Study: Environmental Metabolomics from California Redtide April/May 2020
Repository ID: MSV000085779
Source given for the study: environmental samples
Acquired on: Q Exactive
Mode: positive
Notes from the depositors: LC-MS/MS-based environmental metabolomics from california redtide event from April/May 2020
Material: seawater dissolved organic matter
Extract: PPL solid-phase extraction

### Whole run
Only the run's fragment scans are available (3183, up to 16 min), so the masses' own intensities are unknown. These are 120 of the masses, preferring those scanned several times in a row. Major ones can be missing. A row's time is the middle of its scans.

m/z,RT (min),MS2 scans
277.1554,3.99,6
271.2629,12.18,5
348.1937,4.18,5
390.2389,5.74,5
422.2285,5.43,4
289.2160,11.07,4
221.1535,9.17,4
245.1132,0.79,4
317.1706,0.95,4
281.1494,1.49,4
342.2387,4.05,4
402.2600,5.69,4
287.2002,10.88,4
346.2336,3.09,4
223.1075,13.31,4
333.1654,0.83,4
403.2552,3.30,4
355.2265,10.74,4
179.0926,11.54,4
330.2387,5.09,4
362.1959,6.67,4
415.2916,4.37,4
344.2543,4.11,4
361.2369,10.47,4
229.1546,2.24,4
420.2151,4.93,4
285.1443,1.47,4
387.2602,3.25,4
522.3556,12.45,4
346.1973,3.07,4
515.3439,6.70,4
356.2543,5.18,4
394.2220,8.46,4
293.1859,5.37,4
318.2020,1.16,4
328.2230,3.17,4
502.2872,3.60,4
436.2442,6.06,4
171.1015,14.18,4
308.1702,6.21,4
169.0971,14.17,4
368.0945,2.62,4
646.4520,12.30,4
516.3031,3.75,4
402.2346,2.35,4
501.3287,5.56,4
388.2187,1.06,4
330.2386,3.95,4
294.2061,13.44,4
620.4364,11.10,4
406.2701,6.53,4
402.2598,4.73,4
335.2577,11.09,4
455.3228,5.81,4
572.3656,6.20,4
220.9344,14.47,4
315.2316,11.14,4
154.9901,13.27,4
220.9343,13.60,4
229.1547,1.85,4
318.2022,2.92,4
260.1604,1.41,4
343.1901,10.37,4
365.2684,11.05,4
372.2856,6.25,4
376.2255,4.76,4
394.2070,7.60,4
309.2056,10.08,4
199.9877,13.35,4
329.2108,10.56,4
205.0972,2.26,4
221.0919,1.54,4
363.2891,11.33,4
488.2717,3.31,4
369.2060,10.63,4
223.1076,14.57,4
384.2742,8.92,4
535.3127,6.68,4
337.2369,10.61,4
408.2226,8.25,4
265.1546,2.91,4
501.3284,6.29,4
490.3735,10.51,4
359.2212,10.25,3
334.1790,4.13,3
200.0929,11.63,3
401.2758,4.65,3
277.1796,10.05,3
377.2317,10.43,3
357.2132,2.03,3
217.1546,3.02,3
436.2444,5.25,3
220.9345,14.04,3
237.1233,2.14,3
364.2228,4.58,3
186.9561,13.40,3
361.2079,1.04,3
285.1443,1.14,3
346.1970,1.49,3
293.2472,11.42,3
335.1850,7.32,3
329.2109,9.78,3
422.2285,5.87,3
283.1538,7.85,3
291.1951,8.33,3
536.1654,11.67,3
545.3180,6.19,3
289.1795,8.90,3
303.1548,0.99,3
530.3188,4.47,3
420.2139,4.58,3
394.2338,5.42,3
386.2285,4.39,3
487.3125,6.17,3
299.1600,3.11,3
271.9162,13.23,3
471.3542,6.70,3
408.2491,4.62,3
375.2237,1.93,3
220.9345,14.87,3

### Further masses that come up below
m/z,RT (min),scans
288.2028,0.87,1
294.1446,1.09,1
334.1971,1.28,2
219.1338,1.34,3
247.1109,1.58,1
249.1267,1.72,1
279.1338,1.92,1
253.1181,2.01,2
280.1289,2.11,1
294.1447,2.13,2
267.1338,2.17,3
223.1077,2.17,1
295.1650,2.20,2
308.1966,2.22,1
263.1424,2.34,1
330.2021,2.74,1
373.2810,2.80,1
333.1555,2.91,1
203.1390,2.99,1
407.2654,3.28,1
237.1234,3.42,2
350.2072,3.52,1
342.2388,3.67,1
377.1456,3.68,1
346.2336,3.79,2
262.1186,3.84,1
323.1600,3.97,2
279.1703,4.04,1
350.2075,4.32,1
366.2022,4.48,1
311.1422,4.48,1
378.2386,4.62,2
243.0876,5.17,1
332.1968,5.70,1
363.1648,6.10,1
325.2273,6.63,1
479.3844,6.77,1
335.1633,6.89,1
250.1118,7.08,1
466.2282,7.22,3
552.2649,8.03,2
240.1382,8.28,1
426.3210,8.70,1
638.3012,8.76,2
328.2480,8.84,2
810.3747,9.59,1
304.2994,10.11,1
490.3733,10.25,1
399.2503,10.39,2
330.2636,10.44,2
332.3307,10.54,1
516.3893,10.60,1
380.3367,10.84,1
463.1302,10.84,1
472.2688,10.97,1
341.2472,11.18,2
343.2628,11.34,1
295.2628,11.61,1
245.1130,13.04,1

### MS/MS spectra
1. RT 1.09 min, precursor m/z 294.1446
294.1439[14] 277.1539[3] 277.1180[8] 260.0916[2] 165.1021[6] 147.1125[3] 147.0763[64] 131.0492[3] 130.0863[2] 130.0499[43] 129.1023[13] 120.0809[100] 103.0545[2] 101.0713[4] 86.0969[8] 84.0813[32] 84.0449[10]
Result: [M+H]+, C14H19N3O4, NC(=O)CCC(NC(=O)C(N)Cc1ccccc1)C(=O)O, Phe-Gln [level 2]. (Carboxylic acids and derivatives).
Peak formulas, by exact mass:
  294.1439 C14H20N3O4+ (precursor)
  277.1180 C14H17N2O4+ (NH3 lost)
  165.1021 C9H13N2O+
  147.1125 C6H15N2O2+
  147.0763 C5H11N2O3+
  131.0492 C9H7O+
  130.0863 C6H12NO2+
  130.0499 C5H8NO3+
  129.1023 C6H13N2O+
  120.0809 C8H10N+ phenylalanine immonium
  101.0713 C4H9N2O+
  86.0969 C5H12N+
  84.0813 C5H10N+
  84.0449 C4H6NO+

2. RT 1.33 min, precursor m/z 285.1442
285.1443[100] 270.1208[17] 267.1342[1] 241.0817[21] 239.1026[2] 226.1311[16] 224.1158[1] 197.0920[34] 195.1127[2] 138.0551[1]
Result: Palythene, C13H20N2O5, [M+H]+, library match (level 2). SMILES CC=CNC1=C(OC)C(=NCC(=O)O)CC(O)(CO)C1 Alternative with the same formula: CCC=NC1=C(OC)C(=NCC(=O)O)CC(O)(CO)C1. Belongs to Carboxylic acids and derivatives.
Peak formulas, by exact mass:
  285.1443 C13H21N2O5+ (precursor)
  270.1208 C12H18N2O5+•
  267.1342 C13H19N2O4+ (H2O lost)
  241.0817 C10H13N2O5+ (C3H8 lost)
  239.1026 C11H15N2O4+ (C2H6O lost)
  226.1311 C11H18N2O3+•
  197.0920 C9H13N2O3+ (C4H8O2 lost)
  195.1127 C10H15N2O2+ (C3H6O3 lost)
  138.0551 C7H8NO2+

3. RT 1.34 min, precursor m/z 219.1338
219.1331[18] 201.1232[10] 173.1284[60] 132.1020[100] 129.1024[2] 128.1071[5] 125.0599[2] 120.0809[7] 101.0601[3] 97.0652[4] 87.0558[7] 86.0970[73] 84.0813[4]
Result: C9H18N2O4, seen as [M+H]+. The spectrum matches Serylleucine, CC(C)CC(NC(=O)C(N)CO)C(=O)O (MSI level 2). Stereochemistry is not determined. Compound class: Organic acids and derivatives > Carboxylic acids and derivatives.
Peak formulas, by exact mass:
  219.1331 C9H19N2O4+ (precursor)
  201.1232 C9H17N2O3+ (H2O lost)
  173.1284 C8H17N2O2+ (CH2O2 lost)
  132.1020 C6H14NO2+ (C3H5NO2 lost)
  87.0558 C3H7N2O+
  86.0970 C5H12N+

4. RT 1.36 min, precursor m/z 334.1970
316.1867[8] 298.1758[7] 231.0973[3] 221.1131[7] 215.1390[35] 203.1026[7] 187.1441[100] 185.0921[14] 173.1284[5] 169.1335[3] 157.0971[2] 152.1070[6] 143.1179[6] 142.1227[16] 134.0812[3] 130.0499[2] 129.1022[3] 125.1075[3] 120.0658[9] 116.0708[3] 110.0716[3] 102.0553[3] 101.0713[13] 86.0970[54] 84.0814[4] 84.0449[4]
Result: Tentatively Thr-Thr-Ile, CCC(C)C(NC(=O)C(NC(=O)C(N)C(C)O)C(C)O)C(=O)O or a related isomer (C14H27N3O6, [M+H]+). Class: Polypeptides.
Peak formulas, by exact mass:
  316.1867 C14H26N3O5+ (H2O lost)
  298.1758 C14H24N3O4+ (2 H2O lost)
  221.1131 C8H17N2O5+
  215.1390 C10H19N2O3+
  203.1026 C8H15N2O4+
  187.1441 C9H19N2O2+
  185.0921 C8H13N2O3+
  173.1284 C8H17N2O2+
  152.1070 C9H14NO+
  143.1179 C7H15N2O+
  142.1227 C8H16NO+
  120.0658 C4H10NO3+
  101.0713 C4H9N2O+
  86.0970 C5H12N+
  84.0449 C4H6NO+

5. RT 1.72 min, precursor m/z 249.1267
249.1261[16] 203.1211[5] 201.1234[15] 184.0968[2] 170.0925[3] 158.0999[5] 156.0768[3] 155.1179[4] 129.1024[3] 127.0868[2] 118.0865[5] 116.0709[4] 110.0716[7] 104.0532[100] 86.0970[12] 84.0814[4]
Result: Tentative: met-val (C10H20N2O3S, [M+H]+), C(N)(CCSC)C(=O)NC(C(=O)O)C(C)C, or a close isomer. Compound class: Organic acids and derivatives / Carboxylic acids and derivatives.
Peak formulas, by exact mass:
  249.1261 C10H21N2O3S+ (precursor)
  203.1211 C9H19N2OS+ (CH2O2 lost)
  201.1234 C9H17N2O3+ (CH4S lost)
  184.0968 C9H14NO3+
  158.0999 C8H16NS+ (C2H5NO3 lost)
  155.1179 C8H15N2O+ (C2H6O2S lost)
  129.1024 C6H13N2O+
  127.0868 C6H11N2O+
  118.0865 C5H12NO2+
  116.0709 C5H10NO2+
  104.0532 C4H10NS+
  86.0970 C5H12N+
  84.0814 C5H10N+

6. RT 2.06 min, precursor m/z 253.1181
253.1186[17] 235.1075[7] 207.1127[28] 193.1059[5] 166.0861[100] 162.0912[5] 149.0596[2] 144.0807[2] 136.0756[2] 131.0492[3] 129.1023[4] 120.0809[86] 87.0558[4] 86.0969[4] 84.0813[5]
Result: Level 3: C12H16N2O4 | [M+H]+ | Ser-phe or isomer | N(C(=O)C(N)CO)C(Cc1ccccc1)C(=O)O. (Organic acids and derivatives > Carboxylic acids and derivatives).
Peak formulas, by exact mass:
  253.1186 C12H17N2O4+ (precursor)
  235.1075 C12H15N2O3+ (H2O lost)
  207.1127 C11H15N2O2+ (CH2O2 lost)
  166.0861 C9H12NO2+ (C3H5NO2 lost)
  162.0912 C10H12NO+ (C2H5NO3 lost)
  149.0596 C9H9O2+
  144.0807 C10H10N+
  136.0756 C8H10NO+
  131.0492 C9H7O+
  129.1023 C6H13N2O+
  120.0809 C8H10N+
  87.0558 C3H7N2O+
  86.0969 C5H12N+
  84.0813 C5H10N+

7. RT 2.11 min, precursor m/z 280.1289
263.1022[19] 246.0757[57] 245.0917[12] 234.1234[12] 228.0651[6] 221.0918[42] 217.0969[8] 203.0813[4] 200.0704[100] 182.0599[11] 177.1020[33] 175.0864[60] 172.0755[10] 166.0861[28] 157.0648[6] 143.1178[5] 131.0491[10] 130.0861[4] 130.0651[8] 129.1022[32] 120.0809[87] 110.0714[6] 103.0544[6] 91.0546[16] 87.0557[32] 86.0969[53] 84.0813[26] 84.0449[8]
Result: Putatively asparaginyl-phenylalanine (C13H17N3O4, [M+H]+): NC(=O)CC(N)C(=O)NC(Cc1ccccc1)C(=O)O. Class: Organic acids and derivatives / Carboxylic acids and derivatives.
Peak formulas, by exact mass:
  263.1022 C13H15N2O4+ (NH3 lost)
  245.0917 C13H13N2O3+ (H2O + NH3 lost)
  234.1234 C12H16N3O2+ (CH2O2 lost)
  221.0918 C11H13N2O3+ (C2H5NO lost)
  217.0969 C12H13N2O2+ (CH5NO2 lost)
  203.0813 C11H11N2O2+ (C2H7NO2 lost)
  200.0704 C12H10NO2+
  182.0599 C12H8NO+
  177.1020 C10H13N2O+
  175.0864 C10H11N2O+
  172.0755 C11H10NO+
  166.0861 C9H12NO2+
  157.0648 C11H9O+
  131.0491 C9H7O+
  130.0861 C6H12NO2+
  130.0651 C9H8N+
  120.0809 C8H10N+ phenylalanine immonium
  103.0544 C8H7+
  91.0546 C7H7+ benzyl/tropylium
  87.0557 C3H7N2O+
  86.0969 C5H12N+
  84.0813 C5H10N+

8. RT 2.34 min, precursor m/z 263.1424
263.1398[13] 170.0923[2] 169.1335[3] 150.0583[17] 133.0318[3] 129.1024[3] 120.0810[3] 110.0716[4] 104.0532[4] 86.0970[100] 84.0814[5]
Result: Tentatively Leu-met, CSCCC(NC(=O)C(N)CC(C)C)C(=O)O or a related isomer (C11H22N2O3S, [M+H]+). Class: Carboxylic acids and derivatives. This scan alone may not settle the call.
Ranked candidates for C11H22N2O3S [M+H]+:
  Leu-met, CSCCC(NC(=O)C(N)CC(C)C)C(=O)O: 0.20
  H-Ile-Met-OH, CCC(C)C(N)C(=O)NC(CCSC)C(=O)O: 0.06
  other: 0.74
Peak formulas, by exact mass:
  263.1398 C11H23N2O3S+ (precursor)
  150.0583 C5H12NO2S+
  86.0970 C5H12N+
  84.0814 C5H10N+

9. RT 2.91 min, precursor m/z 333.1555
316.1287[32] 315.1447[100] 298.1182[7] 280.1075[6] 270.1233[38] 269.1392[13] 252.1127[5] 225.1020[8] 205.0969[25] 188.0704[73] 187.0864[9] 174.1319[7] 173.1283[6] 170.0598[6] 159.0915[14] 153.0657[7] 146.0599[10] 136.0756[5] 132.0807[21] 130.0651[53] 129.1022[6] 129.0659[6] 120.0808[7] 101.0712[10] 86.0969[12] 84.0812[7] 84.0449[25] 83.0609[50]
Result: Tentatively Glutaminyl-tryptophan, NC(=O)CCC(N)C(=O)NC(Cc1c[nH]c2ccccc12)C(=O)O or a related isomer (C16H20N4O4, [M+H]+). Class: Carboxylic acids and derivatives.
Peak formulas, by exact mass:
  316.1287 C16H18N3O4+ (NH3 lost)
  315.1447 C16H19N4O3+ (H2O lost)
  298.1182 C16H16N3O3+ (H2O + NH3 lost)
  280.1075 C16H14N3O2+ (2 H2O + NH3 lost)
  270.1233 C15H16N3O2+ (CH5NO2 lost)
  269.1392 C15H17N4O+ (CH2O2 + H2O lost)
  252.1127 C15H14N3O+
  225.1020 C14H13N2O+
  205.0969 C11H13N2O2+
  188.0704 C11H10NO2+
  187.0864 C11H11N2O+
  173.1283 C8H17N2O2+
  170.0598 C11H8NO+
  159.0915 C10H11N2+
  153.0657 C7H9N2O2+
  146.0599 C9H8NO+
  136.0756 C8H10NO+
  132.0807 C9H10N+
  130.0651 C9H8N+
  129.1022 C6H13N2O+
  129.0659 C5H9N2O2+
  120.0808 C8H10N+
  101.0712 C4H9N2O+
  86.0969 C5H12N+
  84.0812 C5H10N+
  84.0449 C4H6NO+
  83.0609 C4H7N2+

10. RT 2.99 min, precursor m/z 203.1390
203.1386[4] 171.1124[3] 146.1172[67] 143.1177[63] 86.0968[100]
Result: Tentatively methyl (2S)-2-[(2-aminoacetyl)amino]-4-methylpentanoate, COC(=O)C(CC(C)C)NC(=O)CN or a related isomer (C9H18N2O3, [M+H]+). Class: Carboxylic acids and derivatives.
Peak formulas, by exact mass:
  203.1386 C9H19N2O3+ (precursor)
  146.1172 C7H16NO2+ (C2H3NO lost)
  143.1177 C7H15N2O+ (C2H4O2 lost)
  86.0968 C5H12N+

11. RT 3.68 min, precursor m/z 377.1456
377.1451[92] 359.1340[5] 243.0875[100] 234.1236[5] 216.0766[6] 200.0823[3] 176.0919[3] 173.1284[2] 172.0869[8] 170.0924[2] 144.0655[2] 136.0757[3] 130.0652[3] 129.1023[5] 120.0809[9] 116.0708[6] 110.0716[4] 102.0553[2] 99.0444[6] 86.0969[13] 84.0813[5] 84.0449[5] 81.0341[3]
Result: Formula C17H20N4O6, ion [M+H]+. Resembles Riboflavin (Cc1cc2nc3c(=O)[nH]c(=O)nc-3n(CC(O)C(O)C(O)CO)c2cc1C) but not peak for peak; possibly an isomer. Class: Organoheterocyclic compounds / Pteridines and derivatives.
Peak formulas, by exact mass:
  377.1451 C17H21N4O6+ (precursor)
  216.0766 C11H10N3O2+
  200.0823 C11H10N3O+
  172.0869 C10H10N3+
  99.0444 C5H7O2+
  81.0341 C5H5O+

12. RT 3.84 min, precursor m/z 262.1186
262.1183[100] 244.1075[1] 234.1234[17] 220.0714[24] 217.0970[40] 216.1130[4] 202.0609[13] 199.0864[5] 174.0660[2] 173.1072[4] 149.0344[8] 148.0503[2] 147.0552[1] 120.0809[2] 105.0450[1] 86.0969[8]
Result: [M+H]+ of Imazapyr (C13H15N3O3); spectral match. CC(C)C1(C)N=C(c2ncccc2C(=O)O)NC1=O.
Peak formulas, by exact mass:
  262.1183 C13H16N3O3+ (precursor)
  244.1075 C13H14N3O2+ (H2O lost)
  234.1234 C12H16N3O2+ (CO lost)
  220.0714 C10H10N3O3+ (C3H6 lost)
  217.0970 C12H13N2O2+ (CH3NO lost)
  216.1130 C12H14N3O+ (CH2O2 lost)
  202.0609 C10H8N3O2+ (C3H8O lost)
  199.0864 C12H11N2O+ (CH5NO2 lost)
  174.0660 C9H8N3O+ (C4H8O2 lost)
  173.1072 C11H13N2+ (C2H3NO3 lost)
  149.0344 C7H5N2O2+
  148.0503 C7H6N3O+
  147.0552 C8H7N2O+
  105.0450 C6H5N2+
  86.0969 C5H12N+

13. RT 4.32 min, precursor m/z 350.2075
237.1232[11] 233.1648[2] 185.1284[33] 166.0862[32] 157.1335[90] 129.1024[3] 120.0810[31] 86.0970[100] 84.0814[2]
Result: [M+H]+ of C18H27N3O4; probably Ile-Ala-Phe, CCC(C)C(N)C(=O)NC(C)C(=O)NC(Cc1ccccc1)C(=O)O or a near isomer. Class: Polypeptides.
Peak formulas, by exact mass:
  237.1232 C12H17N2O3+
  185.1284 C9H17N2O2+
  166.0862 C9H12NO2+
  157.1335 C8H17N2O+
  120.0810 C8H10N+
  86.0970 C5H12N+

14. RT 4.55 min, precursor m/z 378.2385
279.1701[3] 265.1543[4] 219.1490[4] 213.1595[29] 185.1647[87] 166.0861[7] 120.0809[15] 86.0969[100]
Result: Tentatively Ile-Val-Phe, CCC(C)C(N)C(=O)NC(C(=O)NC(Cc1ccccc1)C(=O)O)C(C)C or a related isomer (C20H31N3O4, [M+H]+). Class: Polypeptides.
Ranked candidates for C20H31N3O4 [M+H]+:
  Ile-Val-Phe, CCC(C)C(N)C(=O)NC(C(=O)NC(Cc1ccccc1)C(=O)O)C(C)C: 0.13
  Leu-Val-Phe, CC(C)CC(N)C(=O)NC(C(=O)NC(Cc1ccccc1)C(=O)O)C(C)C: 0.10
  Val-Leu-Phe, CC(C)CC(NC(=O)C(N)C(C)C)C(=O)NC(Cc1ccccc1)C(=O)O: 0.07
  Val-Ile-Phe, CCC(C)C(NC(=O)C(N)C(C)C)C(=O)NC(Cc1ccccc1)C(=O)O: 0.06
  other: 0.64
Peak formulas, by exact mass:
  213.1595 C11H21N2O2+
  185.1647 C10H21N2O+
  166.0861 C9H12NO2+
  120.0809 C8H10N+
  86.0969 C5H12N+

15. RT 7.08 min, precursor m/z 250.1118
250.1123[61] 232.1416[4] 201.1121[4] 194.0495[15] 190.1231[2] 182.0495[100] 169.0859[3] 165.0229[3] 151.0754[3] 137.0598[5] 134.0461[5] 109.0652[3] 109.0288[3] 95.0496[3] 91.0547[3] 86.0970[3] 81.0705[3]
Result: Tentatively N-(3-methylbut-2-enyl)-2-methylsulfanyl-7H-purin-6-amine, CSc1nc(NCC=C(C)C)c2[nH]cnc2n1 (C11H15N5S, [M+H]+).
Ranked candidates for C11H15N5S [M+H]+:
  N-(3-methylbut-2-enyl)-2-methylsulfanyl-7H-purin-6-amine, CSc1nc(NCC=C(C)C)c2[nH]cnc2n1: 0.58
  other: 0.42
Peak formulas, by exact mass:
  250.1123 C11H16N5S+ (precursor)
  194.0495 C7H8N5S+ (C4H8 lost)
  182.0495 C6H8N5S+ (C5H8 lost)
  134.0461 C5H4N5+

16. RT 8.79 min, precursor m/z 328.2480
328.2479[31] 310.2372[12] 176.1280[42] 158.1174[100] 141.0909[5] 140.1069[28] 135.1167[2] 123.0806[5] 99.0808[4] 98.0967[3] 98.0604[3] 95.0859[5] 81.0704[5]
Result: [M+H]+ of C18H33NO4; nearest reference CC(C)CC1NC(=O)CCCCCCCC(C)OC(=O)CC1O, or a close isomer.
Peak formulas, by exact mass:
  328.2479 C18H34NO4+ (precursor)
  310.2372 C18H32NO3+ (H2O lost)
  176.1280 C8H18NO3+
  158.1174 C8H16NO2+
  140.1069 C8H14NO+
  135.1167 C10H15+
  123.0806 C8H11O+

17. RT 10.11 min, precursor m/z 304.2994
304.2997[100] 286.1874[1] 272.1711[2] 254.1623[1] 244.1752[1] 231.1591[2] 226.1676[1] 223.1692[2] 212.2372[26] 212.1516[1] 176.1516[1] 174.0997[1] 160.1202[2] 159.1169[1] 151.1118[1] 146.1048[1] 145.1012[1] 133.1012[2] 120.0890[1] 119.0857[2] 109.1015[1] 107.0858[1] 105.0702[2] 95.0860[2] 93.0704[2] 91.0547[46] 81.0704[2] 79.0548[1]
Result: Benzododecinium, CCCCCCCCCCCC[N+](C)(C)Cc1ccccc1 or a close isomer (C21H38N, [M]+). Class: Benzene and substituted derivatives.
Peak formulas, by exact mass:
  304.2997 C21H38N+ (precursor)
  212.2372 C14H30N+ (C7H8 lost)
  91.0547 C7H7+
  81.0704 C6H9+

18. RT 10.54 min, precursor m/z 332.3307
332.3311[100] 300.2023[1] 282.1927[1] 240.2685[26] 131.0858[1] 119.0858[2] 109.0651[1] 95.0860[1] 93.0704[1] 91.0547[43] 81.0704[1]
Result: Benzyl-dimethyl-tetradecylammonium, CCCCCCCCCCCCCC[N+](C)(C)Cc1ccccc1 or a close isomer (C23H42N, [M]+). Class: Benzene and substituted derivatives.
Peak formulas, by exact mass:
  332.3311 C23H42N+ (precursor)
  240.2685 C16H34N+ (C7H8 lost)
  119.0858 C9H11+
  91.0547 C7H7+

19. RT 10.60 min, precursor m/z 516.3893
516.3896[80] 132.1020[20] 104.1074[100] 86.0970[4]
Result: Tentatively LDGCC 18:1, CCCCCCCCC=CCCCCCCCC(=O)OCC(O)COC(OCC[N+](C)(C)C)C(=O)[O-] or a related isomer (C28H53NO7, [M+H]+).
Peak formulas, by exact mass:
  516.3896 C28H54NO7+ (precursor)
  132.1020 C6H14NO2+
  104.1074 C5H14NO+

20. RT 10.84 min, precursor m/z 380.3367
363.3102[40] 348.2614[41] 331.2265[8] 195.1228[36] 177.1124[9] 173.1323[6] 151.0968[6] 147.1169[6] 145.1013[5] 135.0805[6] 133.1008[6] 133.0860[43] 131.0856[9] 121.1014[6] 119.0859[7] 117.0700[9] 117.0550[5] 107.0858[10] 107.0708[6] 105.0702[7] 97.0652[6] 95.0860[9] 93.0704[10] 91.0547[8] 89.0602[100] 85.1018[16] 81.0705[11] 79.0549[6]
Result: [M+NH4]+ of C20H42O5; probably 3,6,9,12-Tetraoxatetracosan-1-ol, CCCCCCCCCCCCOCCOCCOCCOCCO or a near isomer. Class: Organooxygen compounds.
Ranked candidates for C20H42O5 [M+NH4]+:
  3,6,9,12-Tetraoxatetracosan-1-ol, CCCCCCCCCCCCOCCOCCOCCOCCO: 0.38
  other: 0.62
Peak formulas, by exact mass:
  363.3102 C20H43O5+ (NH3 lost)
  195.1228 C8H19O5+
  173.1323 C13H17+
  151.0968 C6H15O4+
  147.1169 C11H15+
  145.1013 C11H13+
  135.0805 C9H11O+
  133.1008 C10H13+
  131.0856 C10H11+
  121.1014 C9H13+
  119.0859 C9H11+
  117.0700 C9H9+
  117.0550 C5H9O3+
  107.0858 C8H11+
  107.0708 C4H11O3+
  105.0702 C8H9+
  97.0652 C6H9O+
  95.0860 C7H11+
  93.0704 C7H9+
  91.0547 C7H7+
  85.1018 C6H13+
  81.0705 C6H9+
  79.0549 C6H7+

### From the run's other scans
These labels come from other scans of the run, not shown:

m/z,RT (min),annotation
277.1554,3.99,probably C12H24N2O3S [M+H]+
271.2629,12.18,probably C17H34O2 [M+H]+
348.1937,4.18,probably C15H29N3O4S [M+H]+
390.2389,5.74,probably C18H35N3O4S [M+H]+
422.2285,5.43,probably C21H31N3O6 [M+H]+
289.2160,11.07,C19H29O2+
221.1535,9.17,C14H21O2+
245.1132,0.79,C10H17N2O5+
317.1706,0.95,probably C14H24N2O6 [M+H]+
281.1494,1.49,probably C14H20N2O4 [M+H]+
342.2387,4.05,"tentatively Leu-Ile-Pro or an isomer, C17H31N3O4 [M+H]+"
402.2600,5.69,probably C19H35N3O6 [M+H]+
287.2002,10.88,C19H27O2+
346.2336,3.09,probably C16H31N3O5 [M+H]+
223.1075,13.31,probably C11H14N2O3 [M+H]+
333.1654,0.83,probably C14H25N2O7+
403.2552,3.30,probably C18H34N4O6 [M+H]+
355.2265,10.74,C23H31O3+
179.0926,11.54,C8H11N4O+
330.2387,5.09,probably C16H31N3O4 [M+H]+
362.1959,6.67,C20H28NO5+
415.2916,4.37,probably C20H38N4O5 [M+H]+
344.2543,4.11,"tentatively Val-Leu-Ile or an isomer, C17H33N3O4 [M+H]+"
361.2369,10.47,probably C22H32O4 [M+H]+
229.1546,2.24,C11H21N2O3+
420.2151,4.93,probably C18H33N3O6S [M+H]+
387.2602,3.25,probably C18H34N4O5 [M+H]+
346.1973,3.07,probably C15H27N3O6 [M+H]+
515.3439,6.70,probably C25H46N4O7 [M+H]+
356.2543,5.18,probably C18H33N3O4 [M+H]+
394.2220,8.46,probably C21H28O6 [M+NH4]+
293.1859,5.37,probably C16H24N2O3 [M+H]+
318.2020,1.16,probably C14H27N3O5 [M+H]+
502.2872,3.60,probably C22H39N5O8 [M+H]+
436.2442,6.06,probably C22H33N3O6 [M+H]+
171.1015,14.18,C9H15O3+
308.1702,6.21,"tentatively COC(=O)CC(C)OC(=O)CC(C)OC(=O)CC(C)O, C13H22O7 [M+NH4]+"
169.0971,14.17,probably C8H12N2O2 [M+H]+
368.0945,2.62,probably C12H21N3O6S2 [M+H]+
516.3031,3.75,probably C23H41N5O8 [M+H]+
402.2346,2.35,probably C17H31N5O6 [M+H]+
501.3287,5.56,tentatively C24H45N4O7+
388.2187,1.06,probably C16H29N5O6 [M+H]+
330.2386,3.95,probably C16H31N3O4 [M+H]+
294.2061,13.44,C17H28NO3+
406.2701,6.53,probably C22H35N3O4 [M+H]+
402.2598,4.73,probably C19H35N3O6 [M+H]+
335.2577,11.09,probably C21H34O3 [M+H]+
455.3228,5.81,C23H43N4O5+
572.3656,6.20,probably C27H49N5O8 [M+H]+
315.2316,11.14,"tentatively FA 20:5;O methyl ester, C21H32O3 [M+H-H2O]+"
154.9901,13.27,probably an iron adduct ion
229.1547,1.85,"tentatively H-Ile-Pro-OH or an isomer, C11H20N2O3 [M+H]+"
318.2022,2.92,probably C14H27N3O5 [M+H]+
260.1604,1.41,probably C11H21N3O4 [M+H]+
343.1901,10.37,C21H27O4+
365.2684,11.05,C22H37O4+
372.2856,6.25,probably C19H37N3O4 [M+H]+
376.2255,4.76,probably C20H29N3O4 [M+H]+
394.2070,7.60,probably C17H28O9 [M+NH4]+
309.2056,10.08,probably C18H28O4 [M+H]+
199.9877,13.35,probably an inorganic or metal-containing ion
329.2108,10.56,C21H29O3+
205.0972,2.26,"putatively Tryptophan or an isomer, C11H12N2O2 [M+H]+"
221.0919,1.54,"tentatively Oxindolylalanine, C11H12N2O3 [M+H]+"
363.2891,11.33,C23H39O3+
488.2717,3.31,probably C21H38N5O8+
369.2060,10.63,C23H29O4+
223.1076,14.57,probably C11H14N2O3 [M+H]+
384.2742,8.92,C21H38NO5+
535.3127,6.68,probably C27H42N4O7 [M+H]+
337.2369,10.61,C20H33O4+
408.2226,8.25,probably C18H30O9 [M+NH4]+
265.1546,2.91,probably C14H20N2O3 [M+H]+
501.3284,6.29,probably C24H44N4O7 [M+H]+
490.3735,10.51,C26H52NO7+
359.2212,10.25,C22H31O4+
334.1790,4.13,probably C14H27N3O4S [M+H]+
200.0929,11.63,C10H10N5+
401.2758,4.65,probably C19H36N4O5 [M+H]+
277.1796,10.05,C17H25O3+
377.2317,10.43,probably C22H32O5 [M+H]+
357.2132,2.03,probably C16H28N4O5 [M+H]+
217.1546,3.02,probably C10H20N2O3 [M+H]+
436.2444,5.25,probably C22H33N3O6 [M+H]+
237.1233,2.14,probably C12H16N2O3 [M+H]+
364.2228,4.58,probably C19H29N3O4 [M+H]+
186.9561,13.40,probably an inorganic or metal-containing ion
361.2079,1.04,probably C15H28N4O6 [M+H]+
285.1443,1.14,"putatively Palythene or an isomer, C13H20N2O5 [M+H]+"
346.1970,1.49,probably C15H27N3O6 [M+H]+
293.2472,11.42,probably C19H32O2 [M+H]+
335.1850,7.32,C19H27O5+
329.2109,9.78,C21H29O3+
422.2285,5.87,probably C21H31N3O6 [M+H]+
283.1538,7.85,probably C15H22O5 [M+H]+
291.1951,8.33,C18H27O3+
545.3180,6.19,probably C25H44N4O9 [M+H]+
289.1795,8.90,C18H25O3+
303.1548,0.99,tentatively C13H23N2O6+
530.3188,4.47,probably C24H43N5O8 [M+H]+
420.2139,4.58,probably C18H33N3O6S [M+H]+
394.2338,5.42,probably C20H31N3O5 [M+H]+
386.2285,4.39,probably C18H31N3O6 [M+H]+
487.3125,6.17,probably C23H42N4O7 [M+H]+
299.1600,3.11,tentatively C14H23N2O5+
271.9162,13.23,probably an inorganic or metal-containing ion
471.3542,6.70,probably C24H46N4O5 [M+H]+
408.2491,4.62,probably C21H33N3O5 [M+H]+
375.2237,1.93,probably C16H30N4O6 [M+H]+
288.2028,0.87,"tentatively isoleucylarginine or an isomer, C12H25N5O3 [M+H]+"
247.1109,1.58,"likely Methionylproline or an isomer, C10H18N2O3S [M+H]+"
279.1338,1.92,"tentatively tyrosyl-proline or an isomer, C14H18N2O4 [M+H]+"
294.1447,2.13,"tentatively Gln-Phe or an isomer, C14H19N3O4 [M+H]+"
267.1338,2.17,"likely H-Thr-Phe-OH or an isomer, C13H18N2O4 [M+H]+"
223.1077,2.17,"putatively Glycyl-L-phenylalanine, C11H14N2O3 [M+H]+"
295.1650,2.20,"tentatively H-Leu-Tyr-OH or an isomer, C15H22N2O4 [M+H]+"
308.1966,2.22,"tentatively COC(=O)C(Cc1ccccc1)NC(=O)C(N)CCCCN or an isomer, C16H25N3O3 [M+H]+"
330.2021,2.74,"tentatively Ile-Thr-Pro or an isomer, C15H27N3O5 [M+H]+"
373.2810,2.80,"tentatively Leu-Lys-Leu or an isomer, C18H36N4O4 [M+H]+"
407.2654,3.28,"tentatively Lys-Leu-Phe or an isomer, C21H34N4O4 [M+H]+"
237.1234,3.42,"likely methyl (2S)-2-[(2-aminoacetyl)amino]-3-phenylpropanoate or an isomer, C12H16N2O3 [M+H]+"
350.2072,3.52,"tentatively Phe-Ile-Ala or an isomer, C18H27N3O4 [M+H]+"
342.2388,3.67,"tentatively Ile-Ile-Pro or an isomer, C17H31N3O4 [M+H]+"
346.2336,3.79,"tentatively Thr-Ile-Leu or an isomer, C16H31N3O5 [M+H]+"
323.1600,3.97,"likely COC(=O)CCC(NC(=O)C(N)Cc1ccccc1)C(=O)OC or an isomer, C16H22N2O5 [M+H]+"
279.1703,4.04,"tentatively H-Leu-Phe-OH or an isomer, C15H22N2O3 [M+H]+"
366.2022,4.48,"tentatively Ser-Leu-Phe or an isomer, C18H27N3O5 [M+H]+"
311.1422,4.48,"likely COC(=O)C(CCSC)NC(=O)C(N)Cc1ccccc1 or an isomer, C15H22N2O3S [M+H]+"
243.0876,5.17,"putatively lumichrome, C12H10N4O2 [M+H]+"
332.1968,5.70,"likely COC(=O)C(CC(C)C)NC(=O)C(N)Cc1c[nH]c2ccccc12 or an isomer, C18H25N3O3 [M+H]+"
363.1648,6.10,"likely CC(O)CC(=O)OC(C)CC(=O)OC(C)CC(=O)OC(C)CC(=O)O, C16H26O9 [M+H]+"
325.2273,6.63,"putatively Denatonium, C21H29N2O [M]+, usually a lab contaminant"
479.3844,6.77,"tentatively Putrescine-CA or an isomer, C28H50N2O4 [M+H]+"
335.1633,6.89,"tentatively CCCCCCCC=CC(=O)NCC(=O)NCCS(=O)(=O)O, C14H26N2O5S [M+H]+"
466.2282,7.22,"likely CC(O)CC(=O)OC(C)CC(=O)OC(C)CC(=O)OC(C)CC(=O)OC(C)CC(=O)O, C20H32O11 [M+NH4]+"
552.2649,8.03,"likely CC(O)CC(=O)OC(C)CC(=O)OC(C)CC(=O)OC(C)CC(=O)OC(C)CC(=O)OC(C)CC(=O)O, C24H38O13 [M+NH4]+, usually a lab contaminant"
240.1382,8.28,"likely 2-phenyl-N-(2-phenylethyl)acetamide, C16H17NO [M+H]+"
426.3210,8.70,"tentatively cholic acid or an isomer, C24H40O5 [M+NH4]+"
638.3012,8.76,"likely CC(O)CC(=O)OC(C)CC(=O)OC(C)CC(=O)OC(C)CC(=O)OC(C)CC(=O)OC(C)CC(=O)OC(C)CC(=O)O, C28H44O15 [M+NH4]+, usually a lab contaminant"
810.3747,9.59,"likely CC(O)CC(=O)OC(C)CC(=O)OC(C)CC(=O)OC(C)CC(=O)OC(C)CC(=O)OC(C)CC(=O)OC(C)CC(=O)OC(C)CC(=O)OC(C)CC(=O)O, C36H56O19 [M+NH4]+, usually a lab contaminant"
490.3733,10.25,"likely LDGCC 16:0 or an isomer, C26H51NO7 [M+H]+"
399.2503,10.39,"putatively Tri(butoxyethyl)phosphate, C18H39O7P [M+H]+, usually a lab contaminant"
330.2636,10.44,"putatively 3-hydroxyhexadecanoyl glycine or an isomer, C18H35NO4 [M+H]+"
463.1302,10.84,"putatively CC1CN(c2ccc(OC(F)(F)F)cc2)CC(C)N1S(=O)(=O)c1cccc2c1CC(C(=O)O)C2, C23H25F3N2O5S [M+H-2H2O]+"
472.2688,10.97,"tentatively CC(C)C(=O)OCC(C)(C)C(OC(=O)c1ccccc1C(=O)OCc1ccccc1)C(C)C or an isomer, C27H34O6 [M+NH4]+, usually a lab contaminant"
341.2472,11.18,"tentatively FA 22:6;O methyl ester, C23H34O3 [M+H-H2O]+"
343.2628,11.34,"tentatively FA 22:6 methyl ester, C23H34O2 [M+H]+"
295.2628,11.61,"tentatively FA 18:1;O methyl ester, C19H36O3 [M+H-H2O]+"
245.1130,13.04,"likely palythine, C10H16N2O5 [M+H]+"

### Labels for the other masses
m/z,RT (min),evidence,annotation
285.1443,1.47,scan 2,"putatively Palythene or an isomer, C13H20N2O5 [M+H]+"
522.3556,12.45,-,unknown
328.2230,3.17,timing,probably [M+H-H2O]+ of the molecule that gives 346.2336 (C16H31N3O5)
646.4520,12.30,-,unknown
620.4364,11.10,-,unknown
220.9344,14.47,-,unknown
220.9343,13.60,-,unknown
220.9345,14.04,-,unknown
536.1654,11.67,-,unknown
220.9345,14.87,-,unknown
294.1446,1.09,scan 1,"putatively Phe-Gln, C14H19N3O4 [M+H]+"
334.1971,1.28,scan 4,"tentatively Thr-Thr-Ile or an isomer, C14H27N3O6 [M+H]+"
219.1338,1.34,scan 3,"putatively Serylleucine or an isomer, C9H18N2O4 [M+H]+"
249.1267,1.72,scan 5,"tentatively met-val or an isomer, C10H20N2O3S [M+H]+"
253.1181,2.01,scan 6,"tentatively Ser-phe or an isomer, C12H16N2O4 [M+H]+"
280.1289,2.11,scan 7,"putatively asparaginyl-phenylalanine, C13H17N3O4 [M+H]+"
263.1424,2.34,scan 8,"tentatively Leu-met or an isomer, C11H22N2O3S [M+H]+"
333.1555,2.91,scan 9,"tentatively Glutaminyl-tryptophan or an isomer, C16H20N4O4 [M+H]+"
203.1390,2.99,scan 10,"tentatively methyl (2S)-2-[(2-aminoacetyl)amino]-4-methylpentanoate or an isomer, C9H18N2O3 [M+H]+"
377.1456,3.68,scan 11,"tentatively Riboflavin or an isomer, C17H20N4O6 [M+H]+"
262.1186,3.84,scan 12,"putatively Imazapyr, C13H15N3O3 [M+H]+"
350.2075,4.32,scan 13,"likely Ile-Ala-Phe or an isomer, C18H27N3O4 [M+H]+"
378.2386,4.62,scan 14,"tentatively Ile-Val-Phe or an isomer, C20H31N3O4 [M+H]+"
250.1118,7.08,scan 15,"tentatively N-(3-methylbut-2-enyl)-2-methylsulfanyl-7H-purin-6-amine, C11H15N5S [M+H]+"
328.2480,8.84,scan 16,"tentatively CC(C)CC1NC(=O)CCCCCCCC(C)OC(=O)CC1O or an isomer, C18H33NO4 [M+H]+"
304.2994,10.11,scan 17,"Benzododecinium or an isomer, C21H38N [M]+, usually a lab contaminant"
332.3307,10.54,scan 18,"Benzyl-dimethyl-tetradecylammonium or an isomer, C23H42N [M]+, usually a lab contaminant"
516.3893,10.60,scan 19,"tentatively LDGCC 18:1 or an isomer, C28H53NO7 [M+H]+"
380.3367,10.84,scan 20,"likely 3,6,9,12-Tetraoxatetracosan-1-ol or an isomer, C20H42O5 [M+NH4]+, usually a lab contaminant"

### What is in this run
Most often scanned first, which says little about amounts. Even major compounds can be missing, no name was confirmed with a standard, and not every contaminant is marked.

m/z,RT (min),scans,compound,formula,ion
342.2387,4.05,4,tentatively Leu-Ile-Pro or an isomer,C17H31N3O4,[M+H]+
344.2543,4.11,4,tentatively Val-Leu-Ile or an isomer,C17H33N3O4,[M+H]+
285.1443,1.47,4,putatively Palythene or an isomer,C13H20N2O5,[M+H]+
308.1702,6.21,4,tentatively COC(=O)CC(C)OC(=O)CC(C)OC(=O)CC(C)O,C13H22O7,[M+NH4]+
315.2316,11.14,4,tentatively FA 20:5;O methyl ester,C21H32O3,[M+H-H2O]+
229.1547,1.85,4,tentatively H-Ile-Pro-OH or an isomer,C11H20N2O3,[M+H]+
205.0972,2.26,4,putatively Tryptophan or an isomer,C11H12N2O2,[M+H]+
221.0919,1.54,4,tentatively Oxindolylalanine,C11H12N2O3,[M+H]+
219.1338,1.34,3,putatively Serylleucine or an isomer,C9H18N2O4,[M+H]+
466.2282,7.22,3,likely CC(O)CC(=O)OC(C)CC(=O)OC(C)CC(=O)OC(C)CC(=O)OC(C)CC(=O)O,C20H32O11,[M+NH4]+
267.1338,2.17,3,likely H-Thr-Phe-OH or an isomer,C13H18N2O4,[M+H]+
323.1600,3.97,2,likely COC(=O)CCC(NC(=O)C(N)Cc1ccccc1)C(=O)OC or an isomer,C16H22N2O5,[M+H]+
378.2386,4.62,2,tentatively Ile-Val-Phe or an isomer,C20H31N3O4,[M+H]+
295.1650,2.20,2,tentatively H-Leu-Tyr-OH or an isomer,C15H22N2O4,[M+H]+
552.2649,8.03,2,"likely CC(O)CC(=O)OC(C)CC(=O)OC(C)CC(=O)OC(C)CC(=O)OC(C)CC(=O)OC(C)CC(=O)O, usually a lab contaminant",C24H38O13,[M+NH4]+
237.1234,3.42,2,likely methyl (2S)-2-[(2-aminoacetyl)amino]-3-phenylpropanoate or an isomer,C12H16N2O3,[M+H]+
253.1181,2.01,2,tentatively Ser-phe or an isomer,C12H16N2O4,[M+H]+
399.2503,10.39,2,"putatively Tri(butoxyethyl)phosphate, usually a lab contaminant",C18H39O7P,[M+H]+
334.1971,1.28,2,tentatively Thr-Thr-Ile or an isomer,C14H27N3O6,[M+H]+
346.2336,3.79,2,tentatively Thr-Ile-Leu or an isomer,C16H31N3O5,[M+H]+
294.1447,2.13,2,tentatively Gln-Phe or an isomer,C14H19N3O4,[M+H]+
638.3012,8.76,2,"likely CC(O)CC(=O)OC(C)CC(=O)OC(C)CC(=O)OC(C)CC(=O)OC(C)CC(=O)OC(C)CC(=O)OC(C)CC(=O)O, usually a lab contaminant",C28H44O15,[M+NH4]+
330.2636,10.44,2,putatively 3-hydroxyhexadecanoyl glycine or an isomer,C18H35NO4,[M+H]+
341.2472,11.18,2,tentatively FA 22:6;O methyl ester,C23H34O3,[M+H-H2O]+
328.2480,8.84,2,tentatively CC(C)CC1NC(=O)CCCCCCCC(C)OC(=O)CC1O or an isomer,C18H33NO4,[M+H]+
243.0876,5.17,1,putatively lumichrome,C12H10N4O2,[M+H]+
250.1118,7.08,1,tentatively N-(3-methylbut-2-enyl)-2-methylsulfanyl-7H-purin-6-amine,C11H15N5S,[M+H]+
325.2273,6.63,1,"putatively Denatonium, usually a lab contaminant",C21H29N2O,[M]+
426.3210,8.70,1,tentatively cholic acid or an isomer,C24H40O5,[M+NH4]+
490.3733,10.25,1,likely LDGCC 16:0 or an isomer,C26H51NO7,[M+H]+
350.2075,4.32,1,likely Ile-Ala-Phe or an isomer,C18H27N3O4,[M+H]+
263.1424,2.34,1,tentatively Leu-met or an isomer,C11H22N2O3S,[M+H]+
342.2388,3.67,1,tentatively Ile-Ile-Pro or an isomer,C17H31N3O4,[M+H]+
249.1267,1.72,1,tentatively met-val or an isomer,C10H20N2O3S,[M+H]+
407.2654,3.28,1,tentatively Lys-Leu-Phe or an isomer,C21H34N4O4,[M+H]+
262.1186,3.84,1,putatively Imazapyr,C13H15N3O3,[M+H]+
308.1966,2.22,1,tentatively COC(=O)C(Cc1ccccc1)NC(=O)C(N)CCCCN or an isomer,C16H25N3O3,[M+H]+
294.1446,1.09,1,putatively Phe-Gln,C14H19N3O4,[M+H]+
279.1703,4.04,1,tentatively H-Leu-Phe-OH or an isomer,C15H22N2O3,[M+H]+
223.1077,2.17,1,putatively Glycyl-L-phenylalanine,C11H14N2O3,[M+H]+
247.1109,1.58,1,likely Methionylproline or an isomer,C10H18N2O3S,[M+H]+
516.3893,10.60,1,tentatively LDGCC 18:1 or an isomer,C28H53NO7,[M+H]+
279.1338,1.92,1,tentatively tyrosyl-proline or an isomer,C14H18N2O4,[M+H]+
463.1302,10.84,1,putatively CC1CN(c2ccc(OC(F)(F)F)cc2)CC(C)N1S(=O)(=O)c1cccc2c1CC(C(=O)O)C2,C23H25F3N2O5S,[M+H-2H2O]+
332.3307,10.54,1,"Benzyl-dimethyl-tetradecylammonium or an isomer, usually a lab contaminant",C23H42N,[M]+
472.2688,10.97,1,"tentatively CC(C)C(=O)OCC(C)(C)C(OC(=O)c1ccccc1C(=O)OCc1ccccc1)C(C)C or an isomer, usually a lab contaminant",C27H34O6,[M+NH4]+
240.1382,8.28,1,likely 2-phenyl-N-(2-phenylethyl)acetamide,C16H17NO,[M+H]+
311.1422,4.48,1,likely COC(=O)C(CCSC)NC(=O)C(N)Cc1ccccc1 or an isomer,C15H22N2O3S,[M+H]+
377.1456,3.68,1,tentatively Riboflavin or an isomer,C17H20N4O6,[M+H]+
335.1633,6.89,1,tentatively CCCCCCCC=CC(=O)NCC(=O)NCCS(=O)(=O)O,C14H26N2O5S,[M+H]+
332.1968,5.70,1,likely COC(=O)C(CC(C)C)NC(=O)C(N)Cc1c[nH]c2ccccc12 or an isomer,C18H25N3O3,[M+H]+
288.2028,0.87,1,tentatively isoleucylarginine or an isomer,C12H25N5O3,[M+H]+
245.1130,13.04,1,likely palythine,C10H16N2O5,[M+H]+
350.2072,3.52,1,tentatively Phe-Ile-Ala or an isomer,C18H27N3O4,[M+H]+
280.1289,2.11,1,putatively asparaginyl-phenylalanine,C13H17N3O4,[M+H]+
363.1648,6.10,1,likely CC(O)CC(=O)OC(C)CC(=O)OC(C)CC(=O)OC(C)CC(=O)O,C16H26O9,[M+H]+
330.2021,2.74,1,tentatively Ile-Thr-Pro or an isomer,C15H27N3O5,[M+H]+
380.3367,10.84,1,"likely 3,6,9,12-Tetraoxatetracosan-1-ol or an isomer, usually a lab contaminant",C20H42O5,[M+NH4]+
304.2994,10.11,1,"Benzododecinium or an isomer, usually a lab contaminant",C21H38N,[M]+
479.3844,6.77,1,tentatively Putrescine-CA or an isomer,C28H50N2O4,[M+H]+
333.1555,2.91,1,tentatively Glutaminyl-tryptophan or an isomer,C16H20N4O4,[M+H]+
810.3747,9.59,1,"likely CC(O)CC(=O)OC(C)CC(=O)OC(C)CC(=O)OC(C)CC(=O)OC(C)CC(=O)OC(C)CC(=O)OC(C)CC(=O)OC(C)CC(=O)OC(C)CC(=O)O, usually a lab contaminant",C36H56O19,[M+NH4]+
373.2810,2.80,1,tentatively Leu-Lys-Leu or an isomer,C18H36N4O4,[M+H]+
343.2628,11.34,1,tentatively FA 22:6 methyl ester,C23H34O2,[M+H]+
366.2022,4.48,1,tentatively Ser-Leu-Phe or an isomer,C18H27N3O5,[M+H]+
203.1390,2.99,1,tentatively methyl (2S)-2-[(2-aminoacetyl)amino]-4-methylpentanoate or an isomer,C9H18N2O3,[M+H]+
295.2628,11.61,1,tentatively FA 18:1;O methyl ester,C19H36O3,[M+H-H2O]+